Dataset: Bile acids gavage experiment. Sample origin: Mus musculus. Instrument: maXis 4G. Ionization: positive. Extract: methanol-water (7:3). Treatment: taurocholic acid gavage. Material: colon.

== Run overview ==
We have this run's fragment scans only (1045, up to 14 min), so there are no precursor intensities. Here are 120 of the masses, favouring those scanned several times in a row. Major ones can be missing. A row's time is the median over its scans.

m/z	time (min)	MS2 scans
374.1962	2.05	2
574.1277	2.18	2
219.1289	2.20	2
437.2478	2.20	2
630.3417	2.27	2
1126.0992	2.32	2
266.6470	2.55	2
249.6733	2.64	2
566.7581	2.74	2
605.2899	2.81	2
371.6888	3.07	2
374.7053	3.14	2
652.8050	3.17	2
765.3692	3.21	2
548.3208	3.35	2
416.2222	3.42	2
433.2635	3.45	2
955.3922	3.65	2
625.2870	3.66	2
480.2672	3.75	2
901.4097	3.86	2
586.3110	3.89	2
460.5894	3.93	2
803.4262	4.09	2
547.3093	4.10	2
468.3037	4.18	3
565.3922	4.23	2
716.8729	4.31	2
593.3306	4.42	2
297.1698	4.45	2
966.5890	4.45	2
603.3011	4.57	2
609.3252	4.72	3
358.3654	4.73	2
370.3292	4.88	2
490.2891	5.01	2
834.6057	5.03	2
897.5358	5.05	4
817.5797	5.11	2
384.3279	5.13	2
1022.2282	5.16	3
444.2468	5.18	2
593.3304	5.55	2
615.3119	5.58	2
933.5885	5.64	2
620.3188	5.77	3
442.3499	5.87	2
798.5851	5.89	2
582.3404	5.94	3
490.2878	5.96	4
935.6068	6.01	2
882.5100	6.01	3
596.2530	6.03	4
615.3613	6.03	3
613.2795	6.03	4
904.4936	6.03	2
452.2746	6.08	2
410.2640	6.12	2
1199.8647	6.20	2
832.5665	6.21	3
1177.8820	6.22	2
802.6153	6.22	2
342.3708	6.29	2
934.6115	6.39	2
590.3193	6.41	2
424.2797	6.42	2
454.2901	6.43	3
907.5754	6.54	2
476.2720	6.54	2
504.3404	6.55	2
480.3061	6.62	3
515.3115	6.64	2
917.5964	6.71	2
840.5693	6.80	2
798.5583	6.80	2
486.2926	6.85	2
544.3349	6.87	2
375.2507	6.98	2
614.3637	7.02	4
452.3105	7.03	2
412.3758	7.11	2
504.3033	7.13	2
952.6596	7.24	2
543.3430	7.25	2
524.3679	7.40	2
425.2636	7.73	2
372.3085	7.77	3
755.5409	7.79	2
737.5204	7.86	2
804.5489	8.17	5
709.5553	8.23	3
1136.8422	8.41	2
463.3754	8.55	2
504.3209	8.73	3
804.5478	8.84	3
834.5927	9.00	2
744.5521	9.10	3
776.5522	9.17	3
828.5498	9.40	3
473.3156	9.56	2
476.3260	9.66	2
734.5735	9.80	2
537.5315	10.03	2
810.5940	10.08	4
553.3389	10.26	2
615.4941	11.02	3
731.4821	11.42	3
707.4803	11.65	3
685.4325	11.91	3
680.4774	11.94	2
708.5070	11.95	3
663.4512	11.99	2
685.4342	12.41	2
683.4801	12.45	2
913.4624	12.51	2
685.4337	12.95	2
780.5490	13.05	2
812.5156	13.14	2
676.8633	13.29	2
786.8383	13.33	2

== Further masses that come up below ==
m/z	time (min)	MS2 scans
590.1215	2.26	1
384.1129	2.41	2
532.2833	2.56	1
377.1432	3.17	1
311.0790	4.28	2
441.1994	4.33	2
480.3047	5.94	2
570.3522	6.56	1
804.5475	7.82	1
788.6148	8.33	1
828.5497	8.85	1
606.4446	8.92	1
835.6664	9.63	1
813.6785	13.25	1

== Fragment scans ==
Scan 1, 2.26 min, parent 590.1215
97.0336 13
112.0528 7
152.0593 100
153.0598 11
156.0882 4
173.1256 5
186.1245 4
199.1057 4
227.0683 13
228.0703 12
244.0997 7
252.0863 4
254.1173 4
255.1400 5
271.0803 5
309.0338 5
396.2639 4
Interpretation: Tentatively Nc1nc2c(ncn2C2OC(CO)C(OP(=O)(O)OCC3OC(n4ccc(=O)[nH]c4=O)C(O)C3O)C2O)c(=O)[nH]1 or a related isomer (C19H24N7O13P, [M+H]+). Confidence 0.50. Likely class: Purine nucleotides.
Peak assignments: 156.0882: C5H10N5O+ | 199.1057: C4H15N4O5+ | 252.0863: C6H15N5O4P+ | 271.0803: C8H11N6O5+
Chance of each structure for C19H24N7O13P [M+H]+: Nc1nc2c(ncn2C2OC(CO)C(OP(=O)(O)OCC3OC(n4ccc(=O)[nH]c4=O)C(O)C3O)C2O)c(=O)[nH]1: 0.21 | N=c1nc(O)c2ncn(C3OC(COP(=O)(O)OC4C(O)C(CO)OC4n4ccc(O)nc4=O)C(O)C3O)c2[nH]1: 0.17 | Nc1nc2c(ncn2C2OC(COP(=O)(O)OC3C(CO)OC(n4ccc(=O)[nH]c4=O)C3O)C(O)C2O)c(=O)[nH]1: 0.07 | Nc1nc2c(ncn2C2OC(COP(=O)(O)OCC3OC(n4ccc(=O)[nH]c4=O)C(O)C3O)C(O)C2O)c(=O)[nH]1: 0.05 | Nc1nc2c(ncn2C2OC(CO)C(OP(=O)(O)OC3C(CO)OC(n4ccc(=O)[nH]c4=O)C3O)C2O)c(=O)[nH]1: 0.03 | not listed: 0.47

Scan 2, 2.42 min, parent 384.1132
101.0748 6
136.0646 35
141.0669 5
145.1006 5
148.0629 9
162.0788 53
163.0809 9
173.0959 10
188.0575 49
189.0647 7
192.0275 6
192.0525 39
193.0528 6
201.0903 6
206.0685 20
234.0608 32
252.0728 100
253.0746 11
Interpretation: [M+H]+ of C14H17N5O8. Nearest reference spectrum S-N6-succinyladenosine, c12ncn(C3OC(CO)C(O)C3O)c1ncnc2NC(CC(=O)O)C(=O)O; the fit is partial, so an isomer is as likely. Compound class: Nucleosides, nucleotides, and analogues / Purine nucleosides.
Peak assignments: 136.0646: C7H8N2O+• | 148.0629: C6H6N5+ | 162.0788: C7H8N5+ | 188.0575: C8H6N5O+ loss of C6H12O7 | 192.0525: C7H6N5O2+ loss of C7H12O6 | 206.0685: C8H8N5O2+ loss of C6H10O6 | 234.0608: C6H10N4O6+• | 252.0728: C8H14NO8+ loss of C6H4N4

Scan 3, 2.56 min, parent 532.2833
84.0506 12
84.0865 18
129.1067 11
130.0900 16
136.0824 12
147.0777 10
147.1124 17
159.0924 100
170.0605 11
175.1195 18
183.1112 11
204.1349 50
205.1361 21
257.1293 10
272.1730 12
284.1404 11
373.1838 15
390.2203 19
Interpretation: Tentatively CC(N)C(=O)NC(C)C(=O)NC(Cc1c[nH]c2ccccc12)C(=O)NCC(=O)NC(CCCCN)C(=O)O or a related isomer (C25H37N7O6, [M+H]+). This scan alone may not settle the call. Confidence 0.61.
Peak assignments: 147.0777: C5H11N2O3+ | 159.0924: C10H11N2+ | 170.0605: C11H8NO+ | 175.1195: C6H15N4O2+ | 204.1349: C8H18N3O3+ | 257.1293: C15H17N2O2+ | 272.1730: C11H22N5O3+ | 284.1404: C16H18N3O2+

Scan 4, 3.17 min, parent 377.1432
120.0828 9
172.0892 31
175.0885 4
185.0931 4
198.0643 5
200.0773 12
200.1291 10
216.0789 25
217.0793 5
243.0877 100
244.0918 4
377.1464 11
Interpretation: Likely Riboflavin, Cc1cc2nc3c(=O)[nH]c(=O)nc-3n(CC(O)C(O)C(O)CO)c2cc1C (C17H20N4O6, [M+H]+). Confidence 0.90. Likely class: Pteridines and derivatives.
Peak assignments: 172.0892: C12H12O+• | 175.0885: C10H11N2O+ | 185.0931: C8H13N2O3+ loss of C9H8N2O3 | 243.0877: C11H15O6+ loss of C6H6N4 | 377.1464: C17H21N4O6+ precursor
Chance of each structure for C17H20N4O6 [M+H]+: Riboflavin, Cc1cc2nc3c(=O)[nH]c(=O)nc-3n(CC(O)C(O)C(O)CO)c2cc1C: 0.90 | not listed: 0.10

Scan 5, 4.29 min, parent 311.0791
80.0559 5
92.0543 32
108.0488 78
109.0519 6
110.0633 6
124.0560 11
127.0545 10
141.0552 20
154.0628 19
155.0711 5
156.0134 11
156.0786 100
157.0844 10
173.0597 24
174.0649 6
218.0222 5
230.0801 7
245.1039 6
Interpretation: Likely Sulfadimethoxine, COc1cc(NS(=O)(=O)c2ccc(N)cc2)nc(OC)n1 (C12H14N4O4S, [M+H]+). Confidence 0.79. Likely class: Benzene and substituted derivatives.
Peak assignments: 92.0543: C3H10NS+ | 108.0488: C3H10NOS+ | 127.0545: C10H7+ loss of C2H8N4O4S | 141.0552: C7H9O3+ loss of C5H6N4OS | 154.0628: C6H8N3O2+ from *Nc1cc(OC)nc(OC)n1 | 155.0711: C8H11O3+ loss of C4H4N4OS | 245.1039: C12H13N4O2+ loss of H2O2S
Chance of each structure for C12H14N4O4S [M+H]+: Sulfadimethoxine, COc1cc(NS(=O)(=O)c2ccc(N)cc2)nc(OC)n1: 0.79 | Sulfadoxine, COc1ncnc(NS(=O)(=O)c2ccc(N)cc2)c1OC: 0.08 | sulphamoprine, COc1cc(OC)nc(NS(=O)(=O)c2ccc(N)cc2)n1: 0.07 | not listed: 0.06

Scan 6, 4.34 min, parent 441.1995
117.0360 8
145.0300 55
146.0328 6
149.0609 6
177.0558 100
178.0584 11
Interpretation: C24H28N2O6, seen as [M+H]+; assigned to Diferuloyl putrescine, COc1cc(C=CC(=O)NCCCCNC(=O)C=Cc2ccc(O)c(OC)c2)ccc1O. Confidence 0.92. Likely class: Cinnamic acids and derivatives.
Peak assignments: 145.0300: C9H5O2+ | 149.0609: C9H9O2+ from *C=Cc1ccc(O)c(OC)c1 | 177.0558: C10H9O3+ feruloyl acylium
Chance of each structure for C24H28N2O6 [M+H]+: Diferuloyl putrescine, COc1cc(C=CC(=O)NCCCCNC(=O)C=Cc2ccc(O)c(OC)c2)ccc1O: 0.92 | not listed: 0.08

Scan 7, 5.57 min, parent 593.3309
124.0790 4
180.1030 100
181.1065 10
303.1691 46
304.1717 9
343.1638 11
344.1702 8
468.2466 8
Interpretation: Tentatively Urobilinogen, CCC1=C(C)C(Cc2[nH]c(Cc3[nH]c(CC4NC(=O)C(C)=C4CC)c(C)c3CCC(=O)O)c(CCC(=O)O)c2C)NC1=O (C33H44N4O6, [M+H]+). Confidence 0.65. Likely class: Tetrapyrroles and derivatives.
Peak assignments: 180.1030: C10H14NO2+ | 343.1638: C14H23N4O6+
Chance of each structure for C33H44N4O6 [M+H]+: Urobilinogen, CCC1=C(C)C(Cc2[nH]c(Cc3[nH]c(CC4NC(=O)C(C)=C4CC)c(C)c3CCC(=O)O)c(CCC(=O)O)c2C)NC1=O: 0.65 | CCC1=C(C)C(Cc2[nH]c(Cc3[nH]c(CC4NC(=O)C(CC)=C4C)c(C)c3CCC(=O)O)c(CCC(=O)O)c2C)NC1=O: 0.06 | not listed: 0.29

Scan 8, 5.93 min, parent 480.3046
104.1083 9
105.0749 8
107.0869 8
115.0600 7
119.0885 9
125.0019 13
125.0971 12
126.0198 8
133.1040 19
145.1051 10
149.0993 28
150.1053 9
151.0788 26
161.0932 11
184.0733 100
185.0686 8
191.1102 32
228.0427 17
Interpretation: lysophosphatidylcholine; LPC 15:1; C23H46NO7P; [M+H]+.
Peak assignments: 104.1083: C5H14NO+ | 107.0869: C8H11+ | 125.0971: C8H13O+ | 126.0198: C5H4NO3+ | 228.0427: C9H11NO4P+

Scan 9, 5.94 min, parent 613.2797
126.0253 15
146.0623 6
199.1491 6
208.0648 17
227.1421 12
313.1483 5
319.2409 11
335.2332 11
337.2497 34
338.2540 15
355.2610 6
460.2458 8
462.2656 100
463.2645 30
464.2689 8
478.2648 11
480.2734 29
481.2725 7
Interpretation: Tentatively 3-Sulfocholyltaurine, CC(CCC(=O)NCCS(=O)(=O)O)C1CCC2C3C(O)CC4CC(OS(=O)(=O)O)CCC4(C)C3CC(O)C12C or a related isomer (C26H45NO10S2, [M+NH4]+). Confidence 0.52. Likely class: Steroids and steroid derivatives. This scan alone may not settle the call.
Peak assignments: 126.0253: C5H6N2S+• | 199.1491: C15H19+ | 208.0648: C7H14NO4S+ | 313.1483: C16H25O4S+ | 337.2497: C19H33N2O3+ | 355.2610: C19H35N2O4+ | 463.2645: C25H39N2O4S+
Chance of each structure for C26H45NO10S2 [M+NH4]+: 3-Sulfocholyltaurine, CC(CCC(=O)NCCS(=O)(=O)O)C1CCC2C3C(O)CC4CC(OS(=O)(=O)O)CCC4(C)C3CC(O)C12C: 0.25 | CC(CCC(=O)NCCS(=O)(=O)O)C1CCC2C3C(OS(=O)(=O)O)CC4CC(O)CCC4(C)C3CC(O)C12C: 0.12 | CC(CCC(=O)NCCS(=O)(=O)O)C1CCC2C3C(O)CC4CC(O)CCC4(C)C3CC(OS(=O)(=O)O)C12C (in silico): 0.03 | not listed: 0.60

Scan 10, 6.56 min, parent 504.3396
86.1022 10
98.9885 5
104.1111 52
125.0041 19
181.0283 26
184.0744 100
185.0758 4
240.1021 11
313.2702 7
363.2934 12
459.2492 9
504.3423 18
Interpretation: A weak lead: LPC O-18:3, C26H50NO6P, [M+H]+. Confidence 0.65.
Peak assignments: 184.0744: C5H15NO4P+ | 504.3423: C26H51NO6P+ precursor

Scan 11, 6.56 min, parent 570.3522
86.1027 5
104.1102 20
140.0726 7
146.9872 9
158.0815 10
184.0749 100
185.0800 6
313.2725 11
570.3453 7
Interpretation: Likely the lipid LPC 22:5 (C30H52NO7P, [M+H]+). This scan alone may not settle the call. Confidence 0.71.
Peak assignments: 158.0815: C7H12NO3+ | 184.0749: C5H15NO4P+

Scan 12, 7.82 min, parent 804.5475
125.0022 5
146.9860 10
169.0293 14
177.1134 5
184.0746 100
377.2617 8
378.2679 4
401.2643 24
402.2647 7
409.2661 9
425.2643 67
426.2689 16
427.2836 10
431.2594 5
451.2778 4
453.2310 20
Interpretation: Likely the lipid PC 38:7 (C46H78NO8P, [M+H]+). Confidence 0.78.
Peak assignments: 184.0746: C5H15NO4P+ | 427.2836: C20H44O7P+ | 431.2594: C29H35O3+ | 453.2310: C23H36NO6P+•

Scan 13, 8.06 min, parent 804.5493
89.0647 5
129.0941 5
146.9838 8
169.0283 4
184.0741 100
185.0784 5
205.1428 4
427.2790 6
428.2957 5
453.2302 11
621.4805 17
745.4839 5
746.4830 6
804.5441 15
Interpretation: Ion C46H79NO8P+, likely [M+H]+ of C46H78NO8P; structure open. Confidence 0.98. Likely class: Glycerophospholipids.
Peak assignments: 184.0741: C5H15NO4P+ | 453.2302: C23H36NO6P+• | 621.4805: C40H63NO4+• | 745.4839: C43H70O8P+ loss of C3H9N

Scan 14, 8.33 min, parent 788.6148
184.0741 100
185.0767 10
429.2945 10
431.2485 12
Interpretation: PC 36:1, C44H86NO8P, [M+H]+; phosphatidylcholine by its class-specific fragments.
Peak assignments: 184.0741: C5H15NO4P+

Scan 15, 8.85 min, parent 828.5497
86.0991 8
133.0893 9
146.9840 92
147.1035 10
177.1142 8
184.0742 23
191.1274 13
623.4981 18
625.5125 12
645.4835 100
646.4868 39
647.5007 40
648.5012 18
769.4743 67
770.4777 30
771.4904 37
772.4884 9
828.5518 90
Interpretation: A weak lead: PC 38:6, C46H80NO8P, [M+Na]+. Confidence 0.56.
Peak assignments: 146.9840: C4H4O4P+ | 828.5518: C46H80NNaO8P+ precursor

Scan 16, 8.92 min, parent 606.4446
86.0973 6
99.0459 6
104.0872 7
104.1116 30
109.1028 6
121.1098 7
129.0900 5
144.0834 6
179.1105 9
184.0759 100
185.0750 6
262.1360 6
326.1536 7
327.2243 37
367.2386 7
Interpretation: Likely the lipid PC O-24:1 (C32H64NO7P, [M+H]+). This scan alone may not settle the call. Confidence 0.78.
Peak assignments: 86.0973: C5H12N+ | 184.0759: C12H10NO+ | 326.1536: C16H25NO4P+

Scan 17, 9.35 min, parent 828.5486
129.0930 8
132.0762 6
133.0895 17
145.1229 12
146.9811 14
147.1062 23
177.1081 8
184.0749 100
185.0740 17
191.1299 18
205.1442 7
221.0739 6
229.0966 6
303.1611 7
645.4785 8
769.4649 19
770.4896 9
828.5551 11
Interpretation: Likely the lipid PC 40:9 (C48H78NO8P, [M+H]+). Confidence 0.85.
Peak assignments: 133.0895: C9H11N+• | 145.1229: C8H17O2+ | 184.0749: C5H15NO4P+ | 205.1442: C10H21O4+ | 303.1611: C18H23O4+ | 828.5551: C48H79NO8P+ precursor

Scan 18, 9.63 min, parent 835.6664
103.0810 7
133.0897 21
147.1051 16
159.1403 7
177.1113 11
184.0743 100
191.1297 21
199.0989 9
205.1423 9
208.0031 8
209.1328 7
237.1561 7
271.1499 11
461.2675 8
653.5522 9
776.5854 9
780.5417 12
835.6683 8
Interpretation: A weak lead: SM 44:5;O2, C49H91N2O6P, [M+H]+. This scan alone may not settle the call. Confidence 0.64.
Peak assignments: 184.0743: C5H15NO4P+ | 209.1328: C16H17+ | 271.1499: C21H19+ | 835.6683: C49H92N2O6P+ precursor

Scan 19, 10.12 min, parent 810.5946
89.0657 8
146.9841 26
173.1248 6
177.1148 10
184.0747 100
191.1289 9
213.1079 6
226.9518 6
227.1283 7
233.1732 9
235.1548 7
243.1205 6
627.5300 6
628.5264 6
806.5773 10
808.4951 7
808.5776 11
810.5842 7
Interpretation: Likely the lipid PC 38:4 (C46H84NO8P, [M+H]+). Confidence 0.82.
Peak assignments: 146.9841: C4H4O4P+ | 184.0747: C5H15NO4P+ | 191.1289: C9H19O4+ | 227.1283: C12H19O4+ | 235.1548: C11H23O5+

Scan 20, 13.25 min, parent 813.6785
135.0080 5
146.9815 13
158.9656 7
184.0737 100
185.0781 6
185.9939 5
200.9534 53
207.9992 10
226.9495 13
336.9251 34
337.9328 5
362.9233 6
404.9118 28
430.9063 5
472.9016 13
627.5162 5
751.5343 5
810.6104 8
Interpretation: Likely the lipid SM 42:2;O2 (C47H93N2O6P, [M+H]+). Much of the strong signal is not assigned to this ion.

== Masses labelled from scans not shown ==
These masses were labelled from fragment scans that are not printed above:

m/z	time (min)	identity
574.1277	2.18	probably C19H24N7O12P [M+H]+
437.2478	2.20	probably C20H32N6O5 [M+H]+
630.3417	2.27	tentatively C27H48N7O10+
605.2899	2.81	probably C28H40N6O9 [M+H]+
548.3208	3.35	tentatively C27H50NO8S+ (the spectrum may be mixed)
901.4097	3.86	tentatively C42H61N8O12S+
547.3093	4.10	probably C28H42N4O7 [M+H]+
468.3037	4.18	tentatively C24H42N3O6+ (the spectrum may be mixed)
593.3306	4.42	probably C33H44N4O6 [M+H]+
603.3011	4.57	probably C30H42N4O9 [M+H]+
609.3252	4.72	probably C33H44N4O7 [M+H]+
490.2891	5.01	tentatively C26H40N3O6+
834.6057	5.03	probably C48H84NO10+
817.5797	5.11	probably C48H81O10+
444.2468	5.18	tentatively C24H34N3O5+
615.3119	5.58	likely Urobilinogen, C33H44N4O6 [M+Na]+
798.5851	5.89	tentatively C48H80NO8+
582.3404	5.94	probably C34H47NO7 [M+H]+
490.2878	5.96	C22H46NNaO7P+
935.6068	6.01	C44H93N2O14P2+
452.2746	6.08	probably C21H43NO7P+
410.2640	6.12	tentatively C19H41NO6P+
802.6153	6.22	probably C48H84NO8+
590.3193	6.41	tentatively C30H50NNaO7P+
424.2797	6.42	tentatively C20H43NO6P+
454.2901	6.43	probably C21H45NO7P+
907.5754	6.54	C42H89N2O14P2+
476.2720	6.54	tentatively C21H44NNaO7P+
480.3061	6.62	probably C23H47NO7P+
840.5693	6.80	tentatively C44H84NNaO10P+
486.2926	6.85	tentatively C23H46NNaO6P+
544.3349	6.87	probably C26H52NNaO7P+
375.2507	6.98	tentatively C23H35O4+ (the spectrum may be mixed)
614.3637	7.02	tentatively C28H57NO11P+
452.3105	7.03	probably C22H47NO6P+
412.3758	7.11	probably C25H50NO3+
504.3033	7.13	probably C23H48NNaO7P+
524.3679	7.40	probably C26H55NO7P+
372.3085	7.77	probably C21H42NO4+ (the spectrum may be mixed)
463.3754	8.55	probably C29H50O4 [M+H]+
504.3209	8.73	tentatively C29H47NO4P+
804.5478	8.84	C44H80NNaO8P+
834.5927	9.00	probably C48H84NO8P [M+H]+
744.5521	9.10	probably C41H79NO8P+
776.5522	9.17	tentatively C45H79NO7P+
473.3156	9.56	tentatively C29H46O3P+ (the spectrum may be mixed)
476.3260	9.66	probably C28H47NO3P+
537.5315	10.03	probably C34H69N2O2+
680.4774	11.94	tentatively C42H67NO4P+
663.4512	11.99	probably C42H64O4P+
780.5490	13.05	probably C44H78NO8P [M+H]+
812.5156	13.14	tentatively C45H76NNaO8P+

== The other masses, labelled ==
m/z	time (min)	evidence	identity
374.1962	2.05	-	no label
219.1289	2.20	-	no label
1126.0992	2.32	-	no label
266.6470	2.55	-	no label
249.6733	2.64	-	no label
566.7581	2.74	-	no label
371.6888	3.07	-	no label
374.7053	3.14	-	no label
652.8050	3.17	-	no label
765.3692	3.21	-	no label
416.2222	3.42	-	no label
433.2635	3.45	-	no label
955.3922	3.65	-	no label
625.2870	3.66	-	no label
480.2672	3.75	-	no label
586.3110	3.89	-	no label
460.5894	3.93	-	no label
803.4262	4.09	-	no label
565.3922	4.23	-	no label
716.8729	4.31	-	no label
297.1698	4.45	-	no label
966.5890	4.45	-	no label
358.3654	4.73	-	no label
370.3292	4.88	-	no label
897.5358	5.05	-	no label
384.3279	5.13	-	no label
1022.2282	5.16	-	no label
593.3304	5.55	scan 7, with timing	probably [M+H]+ of the molecule that gives 615.3119 (likely Urobilinogen)
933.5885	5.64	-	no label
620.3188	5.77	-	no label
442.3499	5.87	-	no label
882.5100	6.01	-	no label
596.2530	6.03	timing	probably [M+H]+ of the molecule that gives 613.2795 (tentatively 3-Sulfocholyltaurine or an isomer)
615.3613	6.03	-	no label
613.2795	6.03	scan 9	tentatively 3-Sulfocholyltaurine or an isomer, C26H45NO10S2 [M+NH4]+
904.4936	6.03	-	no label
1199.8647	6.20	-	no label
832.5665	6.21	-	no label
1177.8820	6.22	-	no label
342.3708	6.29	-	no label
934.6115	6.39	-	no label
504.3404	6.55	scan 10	tentatively LPC O-18:3, C26H50NO6P [M+H]+
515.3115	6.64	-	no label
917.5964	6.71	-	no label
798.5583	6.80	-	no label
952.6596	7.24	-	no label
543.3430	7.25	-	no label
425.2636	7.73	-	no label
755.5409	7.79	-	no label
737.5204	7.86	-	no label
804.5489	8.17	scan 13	probably C46H78NO8P [M+H]+
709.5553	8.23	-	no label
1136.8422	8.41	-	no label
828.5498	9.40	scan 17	likely PC 40:9, C48H78NO8P [M+H]+
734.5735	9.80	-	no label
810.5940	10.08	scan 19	likely PC 38:4, C46H84NO8P [M+H]+
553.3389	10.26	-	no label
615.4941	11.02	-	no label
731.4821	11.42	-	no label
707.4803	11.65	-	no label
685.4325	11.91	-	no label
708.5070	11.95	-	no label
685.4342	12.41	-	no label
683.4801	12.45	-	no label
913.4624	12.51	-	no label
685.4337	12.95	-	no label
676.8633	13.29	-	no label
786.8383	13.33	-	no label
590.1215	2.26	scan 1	tentatively Nc1nc2c(ncn2C2OC(CO)C(OP(=O)(O)OCC3OC(n4ccc(=O)[nH]c4=O)C(O)C3O)C2O)c(=O)[nH]1 or an isomer, C19H24N7O13P [M+H]+
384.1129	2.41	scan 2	tentatively S-N6-succinyladenosine or an isomer, C14H17N5O8 [M+H]+
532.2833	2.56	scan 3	tentatively CC(N)C(=O)NC(C)C(=O)NC(Cc1c[nH]c2ccccc12)C(=O)NCC(=O)NC(CCCCN)C(=O)O or an isomer, C25H37N7O6 [M+H]+
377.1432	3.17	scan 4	likely Riboflavin, C17H20N4O6 [M+H]+
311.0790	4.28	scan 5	likely Sulfadimethoxine, C12H14N4O4S [M+H]+, often an added standard
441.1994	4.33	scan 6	Diferuloyl putrescine, C24H28N2O6 [M+H]+
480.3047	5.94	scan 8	LPC 15:1, C23H46NO7P [M+H]+
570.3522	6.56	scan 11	likely LPC 22:5, C30H52NO7P [M+H]+
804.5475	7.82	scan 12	likely PC 38:7, C46H78NO8P [M+H]+
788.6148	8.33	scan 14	PC 36:1, C44H86NO8P [M+H]+
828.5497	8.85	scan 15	tentatively PC 38:6, C46H80NO8P [M+Na]+
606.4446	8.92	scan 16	likely PC O-24:1, C32H64NO7P [M+H]+
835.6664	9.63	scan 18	tentatively SM 44:5;O2, C49H91N2O6P [M+H]+
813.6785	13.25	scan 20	likely SM 42:2;O2, C47H93N2O6P [M+H]+ (the spectrum may be mixed)

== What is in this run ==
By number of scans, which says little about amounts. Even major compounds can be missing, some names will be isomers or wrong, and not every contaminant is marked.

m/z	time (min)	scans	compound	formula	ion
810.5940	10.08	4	likely PC 38:4	C46H84NO8P	[M+H]+
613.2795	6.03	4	tentatively 3-Sulfocholyltaurine or an isomer	C26H45NO10S2	[M+NH4]+
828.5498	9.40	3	likely PC 40:9	C48H78NO8P	[M+H]+
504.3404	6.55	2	tentatively LPC O-18:3	C26H50NO6P	[M+H]+
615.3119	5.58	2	likely Urobilinogen	C33H44N4O6	[M+Na]+
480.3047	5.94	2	LPC 15:1	C23H46NO7P	[M+H]+
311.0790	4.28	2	likely Sulfadimethoxine, often an added standard	C12H14N4O4S	[M+H]+
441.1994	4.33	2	Diferuloyl putrescine	C24H28N2O6	[M+H]+
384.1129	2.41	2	tentatively S-N6-succinyladenosine or an isomer	C14H17N5O8	[M+H]+
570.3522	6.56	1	likely LPC 22:5	C30H52NO7P	[M+H]+
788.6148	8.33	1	PC 36:1	C44H86NO8P	[M+H]+
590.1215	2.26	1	tentatively Nc1nc2c(ncn2C2OC(CO)C(OP(=O)(O)OCC3OC(n4ccc(=O)[nH]c4=O)C(O)C3O)C2O)c(=O)[nH]1 or an isomer	C19H24N7O13P	[M+H]+
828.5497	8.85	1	tentatively PC 38:6	C46H80NO8P	[M+Na]+
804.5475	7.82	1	likely PC 38:7	C46H78NO8P	[M+H]+
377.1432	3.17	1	likely Riboflavin	C17H20N4O6	[M+H]+
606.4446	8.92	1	likely PC O-24:1	C32H64NO7P	[M+H]+
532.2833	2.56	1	tentatively CC(N)C(=O)NC(C)C(=O)NC(Cc1c[nH]c2ccccc12)C(=O)NCC(=O)NC(CCCCN)C(=O)O or an isomer	C25H37N7O6	[M+H]+
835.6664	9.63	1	tentatively SM 44:5;O2	C49H91N2O6P	[M+H]+
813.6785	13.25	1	likely SM 42:2;O2 (the spectrum may be mixed)	C47H93N2O6P	[M+H]+